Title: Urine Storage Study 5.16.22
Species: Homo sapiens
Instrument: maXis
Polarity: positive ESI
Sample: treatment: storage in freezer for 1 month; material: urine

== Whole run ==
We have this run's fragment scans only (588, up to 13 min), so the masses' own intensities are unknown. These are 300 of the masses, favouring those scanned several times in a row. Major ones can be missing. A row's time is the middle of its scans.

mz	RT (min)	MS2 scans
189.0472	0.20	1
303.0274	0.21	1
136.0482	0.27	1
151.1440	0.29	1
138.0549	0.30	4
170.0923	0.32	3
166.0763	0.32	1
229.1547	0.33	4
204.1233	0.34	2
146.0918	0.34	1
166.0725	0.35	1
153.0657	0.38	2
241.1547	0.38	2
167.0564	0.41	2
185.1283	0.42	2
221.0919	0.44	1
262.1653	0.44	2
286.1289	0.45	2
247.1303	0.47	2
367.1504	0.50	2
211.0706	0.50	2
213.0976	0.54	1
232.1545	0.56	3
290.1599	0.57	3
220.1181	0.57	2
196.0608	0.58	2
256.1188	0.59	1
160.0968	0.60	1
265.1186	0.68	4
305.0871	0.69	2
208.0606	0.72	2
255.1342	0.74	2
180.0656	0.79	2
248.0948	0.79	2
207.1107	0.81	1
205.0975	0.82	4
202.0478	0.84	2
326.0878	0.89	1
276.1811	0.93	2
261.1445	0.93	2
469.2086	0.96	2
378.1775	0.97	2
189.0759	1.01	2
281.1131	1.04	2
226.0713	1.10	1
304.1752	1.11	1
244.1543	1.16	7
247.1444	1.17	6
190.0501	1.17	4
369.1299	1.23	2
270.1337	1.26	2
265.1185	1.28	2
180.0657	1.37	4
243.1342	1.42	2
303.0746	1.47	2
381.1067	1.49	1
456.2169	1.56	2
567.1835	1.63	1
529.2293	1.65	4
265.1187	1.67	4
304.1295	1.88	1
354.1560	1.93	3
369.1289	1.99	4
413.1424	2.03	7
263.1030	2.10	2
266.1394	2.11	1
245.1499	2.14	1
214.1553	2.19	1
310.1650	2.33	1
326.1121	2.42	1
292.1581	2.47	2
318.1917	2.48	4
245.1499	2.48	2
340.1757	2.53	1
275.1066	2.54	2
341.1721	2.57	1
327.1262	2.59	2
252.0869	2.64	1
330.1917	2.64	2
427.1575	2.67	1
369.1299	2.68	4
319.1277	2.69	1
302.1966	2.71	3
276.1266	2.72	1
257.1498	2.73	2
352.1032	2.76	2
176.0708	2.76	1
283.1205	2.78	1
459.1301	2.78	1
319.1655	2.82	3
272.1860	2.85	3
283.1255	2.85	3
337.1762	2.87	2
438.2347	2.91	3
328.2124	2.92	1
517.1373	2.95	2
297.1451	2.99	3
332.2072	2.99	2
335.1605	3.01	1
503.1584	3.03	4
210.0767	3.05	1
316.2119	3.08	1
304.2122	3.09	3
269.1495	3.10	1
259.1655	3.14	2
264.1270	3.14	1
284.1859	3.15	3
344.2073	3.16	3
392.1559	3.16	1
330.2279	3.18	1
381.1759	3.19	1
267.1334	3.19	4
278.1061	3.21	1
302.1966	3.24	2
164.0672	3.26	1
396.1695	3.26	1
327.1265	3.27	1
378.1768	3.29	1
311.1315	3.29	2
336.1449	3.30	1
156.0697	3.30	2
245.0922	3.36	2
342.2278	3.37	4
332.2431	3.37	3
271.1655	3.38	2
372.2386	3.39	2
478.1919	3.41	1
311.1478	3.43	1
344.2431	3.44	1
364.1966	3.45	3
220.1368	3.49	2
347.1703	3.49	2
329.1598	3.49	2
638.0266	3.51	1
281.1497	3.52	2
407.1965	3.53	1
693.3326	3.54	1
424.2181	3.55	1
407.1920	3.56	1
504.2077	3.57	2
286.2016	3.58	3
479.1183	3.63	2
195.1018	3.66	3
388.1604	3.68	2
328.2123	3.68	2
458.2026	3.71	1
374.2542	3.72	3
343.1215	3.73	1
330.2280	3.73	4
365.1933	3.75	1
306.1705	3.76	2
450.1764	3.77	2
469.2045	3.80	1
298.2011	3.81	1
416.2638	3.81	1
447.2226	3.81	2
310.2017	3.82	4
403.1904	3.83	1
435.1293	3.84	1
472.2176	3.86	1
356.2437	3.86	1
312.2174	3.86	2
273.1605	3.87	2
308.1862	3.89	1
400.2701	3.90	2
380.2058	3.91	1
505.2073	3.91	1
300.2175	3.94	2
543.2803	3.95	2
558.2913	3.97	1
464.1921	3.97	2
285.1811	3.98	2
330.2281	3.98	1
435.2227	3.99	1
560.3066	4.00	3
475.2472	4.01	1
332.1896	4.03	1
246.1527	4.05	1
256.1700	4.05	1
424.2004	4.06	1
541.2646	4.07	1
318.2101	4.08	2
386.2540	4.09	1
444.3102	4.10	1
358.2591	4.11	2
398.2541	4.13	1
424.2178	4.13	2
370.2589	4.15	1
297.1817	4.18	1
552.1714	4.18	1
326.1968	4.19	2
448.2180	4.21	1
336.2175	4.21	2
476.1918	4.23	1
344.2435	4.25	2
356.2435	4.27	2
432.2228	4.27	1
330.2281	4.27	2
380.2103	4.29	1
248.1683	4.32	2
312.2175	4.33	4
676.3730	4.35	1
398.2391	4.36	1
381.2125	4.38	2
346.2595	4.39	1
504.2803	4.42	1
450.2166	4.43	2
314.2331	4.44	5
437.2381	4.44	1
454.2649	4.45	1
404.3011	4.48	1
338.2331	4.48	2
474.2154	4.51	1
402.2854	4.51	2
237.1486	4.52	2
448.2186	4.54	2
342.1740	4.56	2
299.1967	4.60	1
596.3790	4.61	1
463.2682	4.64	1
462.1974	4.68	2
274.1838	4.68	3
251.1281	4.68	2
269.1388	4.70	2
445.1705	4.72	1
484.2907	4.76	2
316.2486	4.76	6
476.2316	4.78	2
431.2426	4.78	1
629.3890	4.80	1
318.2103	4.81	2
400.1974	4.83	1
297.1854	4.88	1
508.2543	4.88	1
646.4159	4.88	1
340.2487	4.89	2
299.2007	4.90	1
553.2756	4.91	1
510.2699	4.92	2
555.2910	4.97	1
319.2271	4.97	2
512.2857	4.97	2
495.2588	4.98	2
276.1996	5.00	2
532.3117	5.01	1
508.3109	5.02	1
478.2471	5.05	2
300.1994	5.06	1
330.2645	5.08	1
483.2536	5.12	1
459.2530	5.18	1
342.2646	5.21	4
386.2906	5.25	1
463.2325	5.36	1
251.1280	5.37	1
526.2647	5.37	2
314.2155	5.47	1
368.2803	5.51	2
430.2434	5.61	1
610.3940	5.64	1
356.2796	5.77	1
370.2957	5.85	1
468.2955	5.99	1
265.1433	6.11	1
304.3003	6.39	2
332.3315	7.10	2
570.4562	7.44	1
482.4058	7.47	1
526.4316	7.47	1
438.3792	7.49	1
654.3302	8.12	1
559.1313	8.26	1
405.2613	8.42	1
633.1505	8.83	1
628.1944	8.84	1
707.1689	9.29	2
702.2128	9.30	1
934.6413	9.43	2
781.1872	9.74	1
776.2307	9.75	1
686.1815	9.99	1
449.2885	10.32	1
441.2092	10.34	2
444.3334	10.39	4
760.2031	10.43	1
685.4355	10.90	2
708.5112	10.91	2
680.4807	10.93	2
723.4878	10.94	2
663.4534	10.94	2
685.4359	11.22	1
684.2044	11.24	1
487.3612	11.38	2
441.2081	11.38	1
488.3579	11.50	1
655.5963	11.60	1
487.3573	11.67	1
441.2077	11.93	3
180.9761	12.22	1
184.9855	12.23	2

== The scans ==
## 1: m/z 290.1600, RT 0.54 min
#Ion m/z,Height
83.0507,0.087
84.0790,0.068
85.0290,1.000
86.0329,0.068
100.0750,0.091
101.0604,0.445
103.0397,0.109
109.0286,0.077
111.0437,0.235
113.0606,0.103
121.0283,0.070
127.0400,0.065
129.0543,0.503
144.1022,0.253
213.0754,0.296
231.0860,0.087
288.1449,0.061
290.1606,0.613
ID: Fragments are those of a acylcarnitine. Mass fits CAR 6:1;O2, C13H23NO6, as [M+H]+.

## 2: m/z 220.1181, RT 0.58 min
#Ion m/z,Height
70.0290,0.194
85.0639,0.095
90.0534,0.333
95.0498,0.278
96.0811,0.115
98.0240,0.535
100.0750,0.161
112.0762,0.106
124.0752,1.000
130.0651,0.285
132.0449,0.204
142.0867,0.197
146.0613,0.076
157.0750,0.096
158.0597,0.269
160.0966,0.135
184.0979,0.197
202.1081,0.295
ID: [M+H]+ of C9H17NO5: pantothenic acid, CC(C)(CO)C(O)C(=O)NCCC(=O)O. (p = 0.90). Class: Organooxygen compounds.
Possible structures for C9H17NO5 [M+H]+ (probability): pantothenic acid, CC(C)(CO)C(O)C(=O)NCCC(=O)O (0.90) | something else (0.10)

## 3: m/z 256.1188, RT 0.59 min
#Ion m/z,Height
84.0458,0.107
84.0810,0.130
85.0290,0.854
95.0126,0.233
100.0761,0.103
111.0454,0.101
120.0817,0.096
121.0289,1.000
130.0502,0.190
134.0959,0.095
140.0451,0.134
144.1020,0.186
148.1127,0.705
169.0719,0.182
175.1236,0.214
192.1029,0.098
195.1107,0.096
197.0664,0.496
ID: Fragment formulas: 121.0289 C7H5O2+, 85.0290 C4H5O2+. [M+H]+ of C12H17NO5; best candidate, uncertain: 2-furoylcarnitine, C[N+](C)(C)CC(CC(=O)[O-])OC(=O)c1ccco1. (p = 0.53).
Possible structures for C12H17NO5 [M+H]+ (probability): 2-furoylcarnitine, C[N+](C)(C)CC(CC(=O)[O-])OC(=O)c1ccco1 (0.53) | something else (0.47)

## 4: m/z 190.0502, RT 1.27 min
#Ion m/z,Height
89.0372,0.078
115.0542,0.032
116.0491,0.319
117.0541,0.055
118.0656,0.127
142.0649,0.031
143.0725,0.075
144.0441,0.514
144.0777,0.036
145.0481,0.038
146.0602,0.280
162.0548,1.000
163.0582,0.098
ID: Mass differences fit CO to 162.0548, CO2 to 146.0602, CH2O2 to 144.0441, C2H2O3 to 116.0491. Assigned product ions: 162.0548 C9H8NO2+, 146.0602 C9H8NO+, 144.0441 C9H6NO+, 116.0491 C8H6N+. Likely Kynurenic acid, O=C(O)c1cc(=O)c2ccccc2[nH]1 (C10H7NO3, [M+H]+). (p = 0.76). Class: Quinolines and derivatives.
Possible structures for C10H7NO3 [M+H]+ (probability): Kynurenic acid, O=C(O)c1cc(=O)c2ccccc2[nH]1 (0.76) | 8-hydroxy-2-quinolinecarboxylic acid, O=C(O)c1ccc2cccc(O)c2n1 (0.05) | something else (0.19)

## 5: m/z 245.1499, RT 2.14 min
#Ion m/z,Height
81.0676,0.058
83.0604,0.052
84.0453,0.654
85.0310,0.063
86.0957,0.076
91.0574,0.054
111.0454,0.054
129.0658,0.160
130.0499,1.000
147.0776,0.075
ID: [M+H]+ of C11H20N2O4; a weak lead is hexanoylglutamine, CCCCCC(=O)NC(CCC(N)=O)C(=O)O or something close to it. This spectrum alone may not be enough to confirm it. (p = 0.56).
Possible structures for C11H20N2O4 [M+H]+ (probability): hexanoylglutamine, CCCCCC(=O)NC(CCC(N)=O)C(=O)O (0.35) | something else (0.65)

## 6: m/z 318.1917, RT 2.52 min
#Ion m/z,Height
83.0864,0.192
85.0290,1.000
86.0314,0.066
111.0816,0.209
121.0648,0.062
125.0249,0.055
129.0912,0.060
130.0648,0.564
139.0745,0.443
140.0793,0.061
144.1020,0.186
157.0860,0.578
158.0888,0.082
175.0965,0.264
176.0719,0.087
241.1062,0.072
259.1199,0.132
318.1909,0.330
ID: CAR 8:1;O2, C15H27NO6, [M+H]+; acylcarnitine by its class-specific fragments.

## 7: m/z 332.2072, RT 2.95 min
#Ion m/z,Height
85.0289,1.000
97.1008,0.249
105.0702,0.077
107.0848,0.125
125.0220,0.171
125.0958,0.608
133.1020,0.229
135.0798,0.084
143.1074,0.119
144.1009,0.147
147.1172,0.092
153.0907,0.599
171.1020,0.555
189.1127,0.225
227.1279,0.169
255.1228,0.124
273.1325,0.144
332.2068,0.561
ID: Assigned ions: 171.1020 C9H15O3+, 153.0907 C9H13O2+, 125.0958 C8H13O+, 85.0289 C4H5O2+. Fragments are those of a acylcarnitine. Mass fits CAR 9:1;O2, C16H29NO6, as [M+H]+.

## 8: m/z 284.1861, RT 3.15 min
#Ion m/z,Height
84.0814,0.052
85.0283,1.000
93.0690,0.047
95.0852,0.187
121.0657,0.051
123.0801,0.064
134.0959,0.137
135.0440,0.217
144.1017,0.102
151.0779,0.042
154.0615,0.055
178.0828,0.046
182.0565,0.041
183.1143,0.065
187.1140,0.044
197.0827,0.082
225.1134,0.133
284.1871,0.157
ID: Assigned ions: 135.0440 C8H7O2+, 85.0283 C4H5O2+. acylcarnitine; CAR 8:2; C15H25NO4; [M+H]+.

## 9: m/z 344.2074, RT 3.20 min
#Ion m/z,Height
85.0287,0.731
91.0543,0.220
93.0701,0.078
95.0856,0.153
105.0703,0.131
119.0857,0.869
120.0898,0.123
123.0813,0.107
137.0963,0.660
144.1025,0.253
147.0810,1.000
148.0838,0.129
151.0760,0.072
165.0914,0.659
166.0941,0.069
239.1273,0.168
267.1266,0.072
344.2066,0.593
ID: Assigned product ions: 147.0810 C10H11O+, 137.0963 C9H13O+, 119.0857 C9H11+, 85.0287 C4H5O2+. Fragments are those of a acylcarnitine. Mass fits CAR 10:2;O2, C17H29NO6, as [M+H]+. The places of the oxygens and of any double bond are not determined.

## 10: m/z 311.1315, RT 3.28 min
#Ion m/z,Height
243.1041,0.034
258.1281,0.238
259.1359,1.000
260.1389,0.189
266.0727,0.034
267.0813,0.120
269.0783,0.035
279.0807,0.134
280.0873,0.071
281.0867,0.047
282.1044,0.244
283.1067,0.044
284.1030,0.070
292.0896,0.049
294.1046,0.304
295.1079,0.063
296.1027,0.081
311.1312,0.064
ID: Mass differences fit NH3 to 294.1046. Assigned ions: 294.1046 C19H17ClN+, 282.1044 C18H17ClN+. Likely Desloratadine, Clc1ccc2c(c1)CCc1cccnc1C2=C1CCNCC1 (C19H19ClN2, [M+H]+). (p = 0.83). Class: Benzazepines.
Possible structures for C19H19ClN2 [M+H]+ (probability): Desloratadine, Clc1ccc2c(c1)CCc1cccnc1C2=C1CCNCC1 (0.83) | Clc1ccc2c(c1)CCc1ccncc1C2=C1CCNCC1 (0.04) | something else (0.13)

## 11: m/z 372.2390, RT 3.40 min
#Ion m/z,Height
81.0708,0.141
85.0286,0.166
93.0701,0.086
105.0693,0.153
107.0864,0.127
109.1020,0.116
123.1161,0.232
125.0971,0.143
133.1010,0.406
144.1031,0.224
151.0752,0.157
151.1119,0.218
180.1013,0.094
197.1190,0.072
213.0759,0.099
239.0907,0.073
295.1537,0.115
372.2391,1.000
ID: CAR 12:2;O2, C19H33NO6, [M+H]+; acylcarnitine by its class-specific fragments.

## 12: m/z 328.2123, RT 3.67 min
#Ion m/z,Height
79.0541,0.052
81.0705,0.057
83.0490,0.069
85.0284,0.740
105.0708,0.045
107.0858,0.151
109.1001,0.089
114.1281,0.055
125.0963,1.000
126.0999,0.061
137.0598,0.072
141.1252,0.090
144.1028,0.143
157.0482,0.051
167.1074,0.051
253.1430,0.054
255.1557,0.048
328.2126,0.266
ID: Lipid: CAR 10:2;O (C17H29NO5, [M+H]+).

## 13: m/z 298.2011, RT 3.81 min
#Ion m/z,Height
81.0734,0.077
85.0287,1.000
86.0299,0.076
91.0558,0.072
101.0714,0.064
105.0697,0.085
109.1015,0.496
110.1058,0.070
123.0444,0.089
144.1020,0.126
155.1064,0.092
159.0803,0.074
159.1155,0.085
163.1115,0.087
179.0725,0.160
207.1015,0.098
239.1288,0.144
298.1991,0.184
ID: Lipid: CAR 9:2 (C16H27NO4, [M+H]+).

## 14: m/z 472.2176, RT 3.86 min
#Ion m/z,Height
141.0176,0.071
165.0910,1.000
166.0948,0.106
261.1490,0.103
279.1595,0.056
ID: Fragment formulas: 279.1595 C16H23O4+, 261.1490 C16H21O3+, 165.0910 C10H13O2+, 141.0176 C6H5O4+. [M+NH4]+ of C22H30O10; probably alpha-CEHC glucuronide, Cc1c(C)c2c(c(C)c1OC1OC(C(=O)O)C(O)C(O)C1O)CCC(C)(CCC(=O)O)O2 or a near isomer. (p = 0.86). Class: Organooxygen compounds.
Possible structures for C22H30O10 [M+NH4]+ (probability): alpha-CEHC glucuronide, Cc1c(C)c2c(c(C)c1OC1OC(C(=O)O)C(O)C(O)C1O)CCC(C)(CCC(=O)O)O2 (0.36) | something else (0.64)

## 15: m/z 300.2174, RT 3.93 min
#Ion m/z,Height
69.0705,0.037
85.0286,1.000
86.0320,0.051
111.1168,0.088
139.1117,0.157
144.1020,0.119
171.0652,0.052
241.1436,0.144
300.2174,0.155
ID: Assigned ions: 241.1436 C13H21O4+, 139.1117 C9H15O+, 85.0286 C4H5O2+. acylcarnitine; CAR 9:1; C16H29NO4; [M+H]+.

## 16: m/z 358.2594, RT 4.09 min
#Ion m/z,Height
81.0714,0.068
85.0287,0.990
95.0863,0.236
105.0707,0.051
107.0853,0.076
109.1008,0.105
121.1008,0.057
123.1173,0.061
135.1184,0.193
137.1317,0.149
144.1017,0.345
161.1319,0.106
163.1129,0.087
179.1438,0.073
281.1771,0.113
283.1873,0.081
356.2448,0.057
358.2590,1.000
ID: Assigned product ions: 144.1017 C7H14NO2+, 137.1317 C10H17+, 95.0863 C7H11+, 85.0287 C4H5O2+. Level 3: CAR 12:1;O | C19H35NO5 | [M+H]+. Only the carbons, unsaturation and extra oxygens of the chain are known.

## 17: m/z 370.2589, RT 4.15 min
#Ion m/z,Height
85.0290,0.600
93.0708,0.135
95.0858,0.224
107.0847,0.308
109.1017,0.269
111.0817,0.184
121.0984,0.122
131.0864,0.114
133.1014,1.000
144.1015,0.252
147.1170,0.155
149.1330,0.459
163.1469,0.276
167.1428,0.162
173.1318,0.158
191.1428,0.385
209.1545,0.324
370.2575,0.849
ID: Assigned ions: 133.1014 C10H13+, 85.0290 C4H5O2+. Fragments are those of a acylcarnitine. Mass fits CAR 13:2;O, C20H35NO5, as [M+H]+. Only the carbons, unsaturation and extra oxygens of the chain are known.

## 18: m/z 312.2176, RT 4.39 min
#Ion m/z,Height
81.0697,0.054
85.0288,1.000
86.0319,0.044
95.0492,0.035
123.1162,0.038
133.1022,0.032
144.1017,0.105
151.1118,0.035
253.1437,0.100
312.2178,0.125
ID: Assigned product ions: 253.1437 C14H21O4+, 144.1017 C7H14NO2+, 85.0288 C4H5O2+, 81.0697 C6H9+. CAR 10:2, C17H29NO4, [M+H]+; acylcarnitine by its class-specific fragments.

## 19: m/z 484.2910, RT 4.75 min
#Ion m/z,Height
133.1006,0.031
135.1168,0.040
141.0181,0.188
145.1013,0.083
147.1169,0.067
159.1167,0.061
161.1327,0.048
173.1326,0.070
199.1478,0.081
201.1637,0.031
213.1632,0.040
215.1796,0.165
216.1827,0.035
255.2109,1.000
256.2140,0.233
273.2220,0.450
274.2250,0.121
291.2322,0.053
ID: [M+NH4]+ of C25H38O8; probably Androsterone glucuronide, CC12CCC3C(CCC4CC(OC5OC(C(=O)O)C(O)C(O)C5O)CCC43C)C1CCC2=O or a near isomer. (p = 0.75) Class: Steroids and steroid derivatives.

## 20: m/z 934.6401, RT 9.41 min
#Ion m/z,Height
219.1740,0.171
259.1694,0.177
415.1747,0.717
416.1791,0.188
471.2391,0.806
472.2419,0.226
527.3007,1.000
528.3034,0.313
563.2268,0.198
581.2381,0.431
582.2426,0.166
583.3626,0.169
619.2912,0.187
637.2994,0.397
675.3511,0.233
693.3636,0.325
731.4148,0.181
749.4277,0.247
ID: [M+NH4]+ of C56H84O10; best candidate, uncertain: CC(C)(C)c1cc(CCC(=O)OCC(CO)(COC(=O)CCc2cc(C(C)(C)C)c(O)c(C(C)(C)C)c2)COC(=O)CCc2cc(C(C)(C)C)c(O)c(C(C)(C)C)c2)cc(C(C)(C)C)c1O. This scan alone may not settle the call. (p = 0.64).
Possible structures for C56H84O10 [M+NH4]+ (probability): CC(C)(C)c1cc(CCC(=O)OCC(CO)(COC(=O)CCc2cc(C(C)(C)C)c(O)c(C(C)(C)C)c2)COC(=O)CCc2cc(C(C)(C)C)c(O)c(C(C)(C)C)c2)cc(C(C)(C)C)c1O (0.64) | something else (0.36)

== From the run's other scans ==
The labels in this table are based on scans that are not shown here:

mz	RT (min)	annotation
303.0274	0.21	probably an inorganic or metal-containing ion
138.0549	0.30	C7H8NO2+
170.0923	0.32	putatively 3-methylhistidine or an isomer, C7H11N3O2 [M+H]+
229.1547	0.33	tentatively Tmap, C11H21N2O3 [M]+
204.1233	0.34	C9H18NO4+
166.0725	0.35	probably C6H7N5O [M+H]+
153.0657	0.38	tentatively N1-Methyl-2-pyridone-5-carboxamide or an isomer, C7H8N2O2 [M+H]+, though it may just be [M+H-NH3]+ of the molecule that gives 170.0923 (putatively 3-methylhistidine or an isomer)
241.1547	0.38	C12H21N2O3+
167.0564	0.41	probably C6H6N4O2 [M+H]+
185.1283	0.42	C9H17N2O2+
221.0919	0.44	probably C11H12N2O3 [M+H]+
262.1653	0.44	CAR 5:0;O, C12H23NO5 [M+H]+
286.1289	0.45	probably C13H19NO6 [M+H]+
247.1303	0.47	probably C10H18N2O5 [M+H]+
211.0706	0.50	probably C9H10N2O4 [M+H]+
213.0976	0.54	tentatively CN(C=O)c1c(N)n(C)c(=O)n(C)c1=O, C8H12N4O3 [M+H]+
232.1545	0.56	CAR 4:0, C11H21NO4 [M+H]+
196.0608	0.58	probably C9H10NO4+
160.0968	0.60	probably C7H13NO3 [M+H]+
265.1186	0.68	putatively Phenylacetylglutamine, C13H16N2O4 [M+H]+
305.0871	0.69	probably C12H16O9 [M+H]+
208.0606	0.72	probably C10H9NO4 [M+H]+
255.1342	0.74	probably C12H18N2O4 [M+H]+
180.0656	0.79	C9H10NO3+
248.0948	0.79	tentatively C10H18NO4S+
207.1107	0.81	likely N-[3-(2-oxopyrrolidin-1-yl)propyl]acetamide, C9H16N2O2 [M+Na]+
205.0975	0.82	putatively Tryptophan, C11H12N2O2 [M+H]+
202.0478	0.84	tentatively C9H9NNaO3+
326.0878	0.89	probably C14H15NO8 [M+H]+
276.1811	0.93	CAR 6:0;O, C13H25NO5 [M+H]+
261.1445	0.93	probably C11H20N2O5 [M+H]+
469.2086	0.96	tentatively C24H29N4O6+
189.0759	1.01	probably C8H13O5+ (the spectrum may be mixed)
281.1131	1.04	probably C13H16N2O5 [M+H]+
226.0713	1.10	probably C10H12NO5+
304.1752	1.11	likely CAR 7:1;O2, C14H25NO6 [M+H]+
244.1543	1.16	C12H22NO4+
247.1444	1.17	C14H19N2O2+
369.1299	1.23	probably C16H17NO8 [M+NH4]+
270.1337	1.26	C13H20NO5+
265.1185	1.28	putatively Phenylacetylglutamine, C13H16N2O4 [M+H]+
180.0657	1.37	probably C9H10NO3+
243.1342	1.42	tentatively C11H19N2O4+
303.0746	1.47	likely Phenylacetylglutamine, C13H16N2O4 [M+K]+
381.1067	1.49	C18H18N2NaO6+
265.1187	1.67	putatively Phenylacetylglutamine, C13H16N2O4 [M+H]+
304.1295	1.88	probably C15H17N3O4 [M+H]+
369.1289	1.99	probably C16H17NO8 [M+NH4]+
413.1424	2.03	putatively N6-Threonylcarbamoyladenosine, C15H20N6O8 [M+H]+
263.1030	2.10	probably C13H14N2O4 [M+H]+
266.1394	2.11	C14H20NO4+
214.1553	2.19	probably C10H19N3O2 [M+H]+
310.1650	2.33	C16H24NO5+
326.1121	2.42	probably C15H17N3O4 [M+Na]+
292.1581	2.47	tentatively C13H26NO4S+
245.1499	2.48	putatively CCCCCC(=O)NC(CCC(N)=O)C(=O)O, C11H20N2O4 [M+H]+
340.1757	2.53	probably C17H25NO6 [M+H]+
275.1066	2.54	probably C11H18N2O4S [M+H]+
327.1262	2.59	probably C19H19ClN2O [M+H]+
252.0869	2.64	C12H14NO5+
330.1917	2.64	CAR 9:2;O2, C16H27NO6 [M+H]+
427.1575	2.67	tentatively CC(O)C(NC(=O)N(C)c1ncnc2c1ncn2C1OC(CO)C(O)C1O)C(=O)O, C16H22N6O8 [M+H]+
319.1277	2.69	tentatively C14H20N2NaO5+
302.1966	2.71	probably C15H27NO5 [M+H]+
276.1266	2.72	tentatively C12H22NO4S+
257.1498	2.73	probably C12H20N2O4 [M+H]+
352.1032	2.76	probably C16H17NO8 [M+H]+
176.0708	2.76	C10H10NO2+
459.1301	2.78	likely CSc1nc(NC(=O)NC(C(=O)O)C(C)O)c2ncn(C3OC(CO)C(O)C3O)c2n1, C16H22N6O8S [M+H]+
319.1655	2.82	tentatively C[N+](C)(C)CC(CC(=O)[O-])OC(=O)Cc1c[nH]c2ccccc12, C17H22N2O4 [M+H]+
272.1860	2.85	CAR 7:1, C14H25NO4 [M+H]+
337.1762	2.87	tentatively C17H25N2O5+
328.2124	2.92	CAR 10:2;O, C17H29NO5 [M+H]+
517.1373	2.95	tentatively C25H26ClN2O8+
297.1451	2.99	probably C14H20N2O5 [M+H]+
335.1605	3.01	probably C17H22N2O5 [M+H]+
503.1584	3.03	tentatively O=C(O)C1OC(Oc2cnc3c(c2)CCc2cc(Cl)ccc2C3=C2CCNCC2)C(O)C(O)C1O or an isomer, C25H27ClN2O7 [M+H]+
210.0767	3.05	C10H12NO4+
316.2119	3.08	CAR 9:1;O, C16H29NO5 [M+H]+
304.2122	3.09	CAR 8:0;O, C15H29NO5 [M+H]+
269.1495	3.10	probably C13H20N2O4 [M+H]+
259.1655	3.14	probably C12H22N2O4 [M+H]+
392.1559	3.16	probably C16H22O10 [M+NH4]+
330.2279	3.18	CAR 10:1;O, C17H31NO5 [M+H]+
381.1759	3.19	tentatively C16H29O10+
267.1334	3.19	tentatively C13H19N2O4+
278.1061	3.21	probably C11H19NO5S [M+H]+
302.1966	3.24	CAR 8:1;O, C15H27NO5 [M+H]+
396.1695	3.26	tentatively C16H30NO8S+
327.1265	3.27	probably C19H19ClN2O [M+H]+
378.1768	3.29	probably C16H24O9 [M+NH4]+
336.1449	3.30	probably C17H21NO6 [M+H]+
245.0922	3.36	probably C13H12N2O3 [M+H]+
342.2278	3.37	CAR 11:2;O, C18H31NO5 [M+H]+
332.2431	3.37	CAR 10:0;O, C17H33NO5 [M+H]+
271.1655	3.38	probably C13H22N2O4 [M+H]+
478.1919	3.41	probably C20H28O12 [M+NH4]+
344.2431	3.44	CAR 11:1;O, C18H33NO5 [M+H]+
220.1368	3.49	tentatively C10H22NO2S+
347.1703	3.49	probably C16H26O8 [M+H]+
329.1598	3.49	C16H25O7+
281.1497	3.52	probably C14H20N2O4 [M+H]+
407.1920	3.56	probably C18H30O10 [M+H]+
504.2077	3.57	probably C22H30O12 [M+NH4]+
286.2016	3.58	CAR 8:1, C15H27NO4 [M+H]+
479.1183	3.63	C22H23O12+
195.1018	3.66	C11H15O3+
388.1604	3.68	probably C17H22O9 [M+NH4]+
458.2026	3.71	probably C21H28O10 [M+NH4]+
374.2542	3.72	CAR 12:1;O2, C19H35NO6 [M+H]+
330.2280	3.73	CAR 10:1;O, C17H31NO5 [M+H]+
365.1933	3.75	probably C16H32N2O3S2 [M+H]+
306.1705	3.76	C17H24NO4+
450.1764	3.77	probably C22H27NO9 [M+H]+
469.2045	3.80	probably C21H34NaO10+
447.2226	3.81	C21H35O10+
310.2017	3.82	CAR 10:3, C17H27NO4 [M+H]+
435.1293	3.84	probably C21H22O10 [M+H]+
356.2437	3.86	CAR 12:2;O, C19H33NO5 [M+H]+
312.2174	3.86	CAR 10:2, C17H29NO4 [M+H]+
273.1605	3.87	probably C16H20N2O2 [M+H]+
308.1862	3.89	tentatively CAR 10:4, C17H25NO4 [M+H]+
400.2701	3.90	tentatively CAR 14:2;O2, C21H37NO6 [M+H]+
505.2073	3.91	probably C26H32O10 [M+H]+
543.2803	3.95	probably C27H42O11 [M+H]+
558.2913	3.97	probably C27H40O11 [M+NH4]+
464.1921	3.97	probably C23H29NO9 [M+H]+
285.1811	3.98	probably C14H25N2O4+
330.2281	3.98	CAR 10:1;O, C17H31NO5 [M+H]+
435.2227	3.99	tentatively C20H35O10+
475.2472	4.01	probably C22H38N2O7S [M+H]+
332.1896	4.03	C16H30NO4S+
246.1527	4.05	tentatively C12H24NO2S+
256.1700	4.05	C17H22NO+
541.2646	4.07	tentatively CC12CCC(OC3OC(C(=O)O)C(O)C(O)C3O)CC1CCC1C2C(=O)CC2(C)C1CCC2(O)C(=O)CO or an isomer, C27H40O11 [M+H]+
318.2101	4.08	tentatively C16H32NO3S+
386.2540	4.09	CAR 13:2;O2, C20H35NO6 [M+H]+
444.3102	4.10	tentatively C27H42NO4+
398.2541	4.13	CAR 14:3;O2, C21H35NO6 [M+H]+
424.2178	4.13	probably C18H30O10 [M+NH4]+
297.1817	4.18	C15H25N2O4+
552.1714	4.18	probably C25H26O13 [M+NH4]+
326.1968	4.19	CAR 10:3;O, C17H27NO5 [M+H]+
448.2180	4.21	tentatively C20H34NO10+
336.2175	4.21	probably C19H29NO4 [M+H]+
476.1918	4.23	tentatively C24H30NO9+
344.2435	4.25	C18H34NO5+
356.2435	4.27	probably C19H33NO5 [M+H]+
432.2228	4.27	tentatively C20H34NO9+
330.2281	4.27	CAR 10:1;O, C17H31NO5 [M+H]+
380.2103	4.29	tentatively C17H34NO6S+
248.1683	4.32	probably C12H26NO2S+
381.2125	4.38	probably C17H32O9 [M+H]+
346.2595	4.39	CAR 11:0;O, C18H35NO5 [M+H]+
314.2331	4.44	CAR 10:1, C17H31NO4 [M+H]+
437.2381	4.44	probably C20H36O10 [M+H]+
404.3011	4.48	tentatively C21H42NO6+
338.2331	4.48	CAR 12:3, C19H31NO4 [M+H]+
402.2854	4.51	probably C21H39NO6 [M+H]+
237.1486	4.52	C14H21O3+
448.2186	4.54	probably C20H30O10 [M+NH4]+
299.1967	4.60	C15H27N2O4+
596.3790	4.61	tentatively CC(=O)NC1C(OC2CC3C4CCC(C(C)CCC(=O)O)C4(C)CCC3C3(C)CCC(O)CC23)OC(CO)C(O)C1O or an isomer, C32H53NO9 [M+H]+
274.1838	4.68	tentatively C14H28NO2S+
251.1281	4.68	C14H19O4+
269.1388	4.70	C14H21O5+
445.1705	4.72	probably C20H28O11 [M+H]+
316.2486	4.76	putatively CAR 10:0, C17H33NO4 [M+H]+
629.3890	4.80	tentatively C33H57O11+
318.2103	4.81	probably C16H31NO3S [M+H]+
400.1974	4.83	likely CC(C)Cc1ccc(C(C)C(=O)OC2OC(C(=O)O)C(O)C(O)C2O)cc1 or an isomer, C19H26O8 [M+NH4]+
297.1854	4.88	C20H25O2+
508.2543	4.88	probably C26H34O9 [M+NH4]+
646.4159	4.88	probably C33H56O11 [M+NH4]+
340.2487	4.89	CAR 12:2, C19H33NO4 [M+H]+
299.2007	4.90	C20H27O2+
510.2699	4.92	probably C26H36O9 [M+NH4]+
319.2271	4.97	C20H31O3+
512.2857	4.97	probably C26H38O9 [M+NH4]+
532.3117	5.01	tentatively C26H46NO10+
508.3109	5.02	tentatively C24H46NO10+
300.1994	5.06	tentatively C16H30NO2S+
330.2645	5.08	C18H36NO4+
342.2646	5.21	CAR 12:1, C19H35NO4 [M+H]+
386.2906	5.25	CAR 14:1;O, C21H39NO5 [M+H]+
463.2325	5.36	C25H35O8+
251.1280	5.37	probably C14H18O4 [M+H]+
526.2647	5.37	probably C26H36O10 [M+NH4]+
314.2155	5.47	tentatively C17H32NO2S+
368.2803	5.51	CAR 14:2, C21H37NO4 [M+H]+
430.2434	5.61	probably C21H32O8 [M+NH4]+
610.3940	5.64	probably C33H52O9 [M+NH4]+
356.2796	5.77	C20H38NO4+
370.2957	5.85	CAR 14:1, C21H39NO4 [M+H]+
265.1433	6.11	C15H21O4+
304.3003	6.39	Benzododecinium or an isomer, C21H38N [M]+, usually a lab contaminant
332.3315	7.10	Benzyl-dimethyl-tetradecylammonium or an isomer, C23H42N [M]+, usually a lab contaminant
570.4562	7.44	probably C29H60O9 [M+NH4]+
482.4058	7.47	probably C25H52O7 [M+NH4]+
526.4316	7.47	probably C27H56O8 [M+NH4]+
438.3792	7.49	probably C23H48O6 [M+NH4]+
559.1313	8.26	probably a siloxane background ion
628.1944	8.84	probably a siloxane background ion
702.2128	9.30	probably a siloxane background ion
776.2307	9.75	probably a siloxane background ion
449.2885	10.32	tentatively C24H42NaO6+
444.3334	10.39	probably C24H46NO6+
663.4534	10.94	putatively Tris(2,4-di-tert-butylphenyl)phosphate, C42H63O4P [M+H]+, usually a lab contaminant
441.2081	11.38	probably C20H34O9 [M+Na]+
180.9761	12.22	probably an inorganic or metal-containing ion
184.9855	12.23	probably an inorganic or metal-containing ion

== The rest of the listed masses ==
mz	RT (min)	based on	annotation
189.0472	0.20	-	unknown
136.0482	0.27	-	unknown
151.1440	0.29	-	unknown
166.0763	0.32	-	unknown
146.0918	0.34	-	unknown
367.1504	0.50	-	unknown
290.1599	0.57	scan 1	CAR 6:1;O2, C13H23NO6 [M+H]+
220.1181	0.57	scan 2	pantothenic acid, C9H17NO5 [M+H]+
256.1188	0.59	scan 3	tentatively 2-furoylcarnitine, C12H17NO5 [M+H]+
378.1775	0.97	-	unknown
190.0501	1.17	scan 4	likely Kynurenic acid, C10H7NO3 [M+H]+
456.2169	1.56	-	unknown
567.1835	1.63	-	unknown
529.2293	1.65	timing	probably [2M+H]+ of the molecule that gives 265.1187 (putatively Phenylacetylglutamine)
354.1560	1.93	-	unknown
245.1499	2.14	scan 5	tentatively hexanoylglutamine or an isomer, C11H20N2O4 [M+H]+
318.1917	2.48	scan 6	CAR 8:1;O2, C15H27NO6 [M+H]+
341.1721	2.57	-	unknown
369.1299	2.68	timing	probably [M+NH4]+ of the molecule that gives 352.1032 (C16H17NO8)
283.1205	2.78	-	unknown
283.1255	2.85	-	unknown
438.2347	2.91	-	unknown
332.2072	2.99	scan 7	CAR 9:1;O2, C16H29NO6 [M+H]+
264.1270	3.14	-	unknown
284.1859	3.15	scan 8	CAR 8:2, C15H25NO4 [M+H]+
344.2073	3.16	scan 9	CAR 10:2;O2, C17H29NO6 [M+H]+
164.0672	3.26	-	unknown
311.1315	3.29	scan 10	likely Desloratadine, C19H19ClN2 [M+H]+
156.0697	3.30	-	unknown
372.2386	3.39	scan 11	CAR 12:2;O2, C19H33NO6 [M+H]+
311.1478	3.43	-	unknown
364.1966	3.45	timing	probably [M+NH4]+ of the molecule that gives 347.1703 (C16H26O8)
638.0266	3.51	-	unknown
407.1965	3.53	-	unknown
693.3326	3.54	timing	probably [2M+H]+ of the molecule that gives 347.1703 (C16H26O8)
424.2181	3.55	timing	probably [M+NH4]+ of the molecule that gives 407.1920 (C18H30O10)
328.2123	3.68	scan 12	CAR 10:2;O, C17H29NO5 [M+H]+
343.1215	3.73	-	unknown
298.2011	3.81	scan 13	CAR 9:2, C16H27NO4 [M+H]+
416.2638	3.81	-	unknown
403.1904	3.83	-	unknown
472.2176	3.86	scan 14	likely alpha-CEHC glucuronide or an isomer, C22H30O10 [M+NH4]+
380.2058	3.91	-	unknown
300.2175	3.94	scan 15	CAR 9:1, C16H29NO4 [M+H]+
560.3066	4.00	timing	probably [M+NH4]+ of the molecule that gives 543.2803 (C27H42O11)
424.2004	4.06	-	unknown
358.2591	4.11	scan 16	CAR 12:1;O, C19H35NO5 [M+H]+
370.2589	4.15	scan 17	CAR 13:2;O, C20H35NO5 [M+H]+
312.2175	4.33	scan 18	CAR 10:2, C17H29NO4 [M+H]+
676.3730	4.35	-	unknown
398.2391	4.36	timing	probably [M+NH4]+ of the molecule that gives 381.2125 (C17H32O9)
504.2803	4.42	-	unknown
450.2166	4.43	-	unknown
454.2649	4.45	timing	probably [M+NH4]+ of the molecule that gives 437.2381 (C20H36O10)
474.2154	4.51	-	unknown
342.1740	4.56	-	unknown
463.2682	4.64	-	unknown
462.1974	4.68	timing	probably [M+NH4]+ of the molecule that gives 445.1705 (C20H28O11)
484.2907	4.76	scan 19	likely Androsterone glucuronide or an isomer, C25H38O8 [M+NH4]+
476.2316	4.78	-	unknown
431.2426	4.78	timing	probably [M+H-2H2O]+ of the molecule that gives 484.2907 (likely Androsterone glucuronide or an isomer)
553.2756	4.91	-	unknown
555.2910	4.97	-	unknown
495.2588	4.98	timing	probably [M+H]+ of the molecule that gives 512.2857 (C26H38O9)
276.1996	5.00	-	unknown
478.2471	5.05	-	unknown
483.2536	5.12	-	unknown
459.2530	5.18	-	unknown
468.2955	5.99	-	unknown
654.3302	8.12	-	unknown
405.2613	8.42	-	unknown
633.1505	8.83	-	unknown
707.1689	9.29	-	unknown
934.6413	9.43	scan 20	tentatively CC(C)(C)c1cc(CCC(=O)OCC(CO)(COC(=O)CCc2cc(C(C)(C)C)c(O)c(C(C)(C)C)c2)COC(=O)CCc2cc(C(C)(C)C)c(O)c(C(C)(C)C)c2)cc(C(C)(C)C)c1O, C56H84O10 [M+NH4]+, usually a lab contaminant
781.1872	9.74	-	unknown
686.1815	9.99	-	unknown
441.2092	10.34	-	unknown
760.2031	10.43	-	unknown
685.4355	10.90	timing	probably [M+Na]+ of the molecule that gives 663.4534 (putatively Tris(2,4-di-tert-butylphenyl)phosphate), usually a lab contaminant
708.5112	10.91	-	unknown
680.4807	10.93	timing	probably [M+NH4]+ of the molecule that gives 663.4534 (putatively Tris(2,4-di-tert-butylphenyl)phosphate), usually a lab contaminant
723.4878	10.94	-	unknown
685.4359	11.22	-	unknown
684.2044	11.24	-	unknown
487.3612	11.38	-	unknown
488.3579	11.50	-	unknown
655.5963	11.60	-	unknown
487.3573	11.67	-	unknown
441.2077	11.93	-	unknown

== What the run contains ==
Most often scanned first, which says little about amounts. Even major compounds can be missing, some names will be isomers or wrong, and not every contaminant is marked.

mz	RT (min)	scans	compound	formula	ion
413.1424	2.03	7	putatively N6-Threonylcarbamoyladenosine	C15H20N6O8	[M+H]+
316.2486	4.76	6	putatively CAR 10:0	C17H33NO4	[M+H]+
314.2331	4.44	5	CAR 10:1	C17H31NO4	[M+H]+
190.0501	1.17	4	likely Kynurenic acid	C10H7NO3	[M+H]+
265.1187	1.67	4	putatively Phenylacetylglutamine	C13H16N2O4	[M+H]+
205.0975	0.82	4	putatively Tryptophan	C11H12N2O2	[M+H]+
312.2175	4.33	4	CAR 10:2	C17H29NO4	[M+H]+
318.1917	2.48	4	CAR 8:1;O2	C15H27NO6	[M+H]+
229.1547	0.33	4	tentatively Tmap	C11H21N2O3	[M]+
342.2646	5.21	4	CAR 12:1	C19H35NO4	[M+H]+
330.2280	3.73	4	CAR 10:1;O	C17H31NO5	[M+H]+
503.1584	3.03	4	tentatively O=C(O)C1OC(Oc2cnc3c(c2)CCc2cc(Cl)ccc2C3=C2CCNCC2)C(O)C(O)C1O or an isomer	C25H27ClN2O7	[M+H]+
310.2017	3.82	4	CAR 10:3	C17H27NO4	[M+H]+
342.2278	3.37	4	CAR 11:2;O	C18H31NO5	[M+H]+
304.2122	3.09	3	CAR 8:0;O	C15H29NO5	[M+H]+
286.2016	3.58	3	CAR 8:1	C15H27NO4	[M+H]+
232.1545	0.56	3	CAR 4:0	C11H21NO4	[M+H]+
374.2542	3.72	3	CAR 12:1;O2	C19H35NO6	[M+H]+
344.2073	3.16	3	CAR 10:2;O2	C17H29NO6	[M+H]+
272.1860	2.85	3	CAR 7:1	C14H25NO4	[M+H]+
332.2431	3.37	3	CAR 10:0;O	C17H33NO5	[M+H]+
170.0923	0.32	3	putatively 3-methylhistidine or an isomer	C7H11N3O2	[M+H]+
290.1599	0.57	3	CAR 6:1;O2	C13H23NO6	[M+H]+
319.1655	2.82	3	tentatively C[N+](C)(C)CC(CC(=O)[O-])OC(=O)Cc1c[nH]c2ccccc12	C17H22N2O4	[M+H]+
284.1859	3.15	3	CAR 8:2	C15H25NO4	[M+H]+
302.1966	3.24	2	CAR 8:1;O	C15H27NO5	[M+H]+
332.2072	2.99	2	CAR 9:1;O2	C16H29NO6	[M+H]+
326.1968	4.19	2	CAR 10:3;O	C17H27NO5	[M+H]+
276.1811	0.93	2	CAR 6:0;O	C13H25NO5	[M+H]+
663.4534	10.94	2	putatively Tris(2,4-di-tert-butylphenyl)phosphate, usually a lab contaminant	C42H63O4P	[M+H]+
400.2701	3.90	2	tentatively CAR 14:2;O2	C21H37NO6	[M+H]+
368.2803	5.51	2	CAR 14:2	C21H37NO4	[M+H]+
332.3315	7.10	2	Benzyl-dimethyl-tetradecylammonium or an isomer, usually a lab contaminant	C23H42N	[M]+
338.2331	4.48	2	CAR 12:3	C19H31NO4	[M+H]+
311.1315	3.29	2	likely Desloratadine	C19H19ClN2	[M+H]+
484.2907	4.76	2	likely Androsterone glucuronide or an isomer	C25H38O8	[M+NH4]+
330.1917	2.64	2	CAR 9:2;O2	C16H27NO6	[M+H]+
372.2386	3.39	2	CAR 12:2;O2	C19H33NO6	[M+H]+
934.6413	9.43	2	tentatively CC(C)(C)c1cc(CCC(=O)OCC(CO)(COC(=O)CCc2cc(C(C)(C)C)c(O)c(C(C)(C)C)c2)COC(=O)CCc2cc(C(C)(C)C)c(O)c(C(C)(C)C)c2)cc(C(C)(C)C)c1O, usually a lab contaminant	C56H84O10	[M+NH4]+
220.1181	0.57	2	pantothenic acid	C9H17NO5	[M+H]+
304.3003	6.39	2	Benzododecinium or an isomer, usually a lab contaminant	C21H38N	[M]+
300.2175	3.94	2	CAR 9:1	C16H29NO4	[M+H]+
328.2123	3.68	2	CAR 10:2;O	C17H29NO5	[M+H]+
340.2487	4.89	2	CAR 12:2	C19H33NO4	[M+H]+
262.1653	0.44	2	CAR 5:0;O	C12H23NO5	[M+H]+
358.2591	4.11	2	CAR 12:1;O	C19H35NO5	[M+H]+
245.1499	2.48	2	putatively CCCCCC(=O)NC(CCC(N)=O)C(=O)O	C11H20N2O4	[M+H]+
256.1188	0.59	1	tentatively 2-furoylcarnitine	C12H17NO5	[M+H]+
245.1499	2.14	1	tentatively hexanoylglutamine or an isomer	C11H20N2O4	[M+H]+
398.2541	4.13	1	CAR 14:3;O2	C21H35NO6	[M+H]+
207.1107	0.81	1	likely N-[3-(2-oxopyrrolidin-1-yl)propyl]acetamide	C9H16N2O2	[M+Na]+
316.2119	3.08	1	CAR 9:1;O	C16H29NO5	[M+H]+
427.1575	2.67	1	tentatively CC(O)C(NC(=O)N(C)c1ncnc2c1ncn2C1OC(CO)C(O)C1O)C(=O)O	C16H22N6O8	[M+H]+
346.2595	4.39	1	CAR 11:0;O	C18H35NO5	[M+H]+
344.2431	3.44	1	CAR 11:1;O	C18H33NO5	[M+H]+
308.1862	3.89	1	tentatively CAR 10:4	C17H25NO4	[M+H]+
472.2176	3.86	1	likely alpha-CEHC glucuronide or an isomer	C22H30O10	[M+NH4]+
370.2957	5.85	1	CAR 14:1	C21H39NO4	[M+H]+
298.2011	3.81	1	CAR 9:2	C16H27NO4	[M+H]+
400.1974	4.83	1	likely CC(C)Cc1ccc(C(C)C(=O)OC2OC(C(=O)O)C(O)C(O)C2O)cc1 or an isomer	C19H26O8	[M+NH4]+
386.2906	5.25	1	CAR 14:1;O	C21H39NO5	[M+H]+
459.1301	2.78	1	likely CSc1nc(NC(=O)NC(C(=O)O)C(C)O)c2ncn(C3OC(CO)C(O)C3O)c2n1	C16H22N6O8S	[M+H]+
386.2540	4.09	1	CAR 13:2;O2	C20H35NO6	[M+H]+
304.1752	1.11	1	likely CAR 7:1;O2	C14H25NO6	[M+H]+
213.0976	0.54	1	tentatively CN(C=O)c1c(N)n(C)c(=O)n(C)c1=O	C8H12N4O3	[M+H]+
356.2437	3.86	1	CAR 12:2;O	C19H33NO5	[M+H]+
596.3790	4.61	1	tentatively CC(=O)NC1C(OC2CC3C4CCC(C(C)CCC(=O)O)C4(C)CCC3C3(C)CCC(O)CC23)OC(CO)C(O)C1O or an isomer	C32H53NO9	[M+H]+
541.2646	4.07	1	tentatively CC12CCC(OC3OC(C(=O)O)C(O)C(O)C3O)CC1CCC1C2C(=O)CC2(C)C1CCC2(O)C(=O)CO or an isomer	C27H40O11	[M+H]+
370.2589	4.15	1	CAR 13:2;O	C20H35NO5	[M+H]+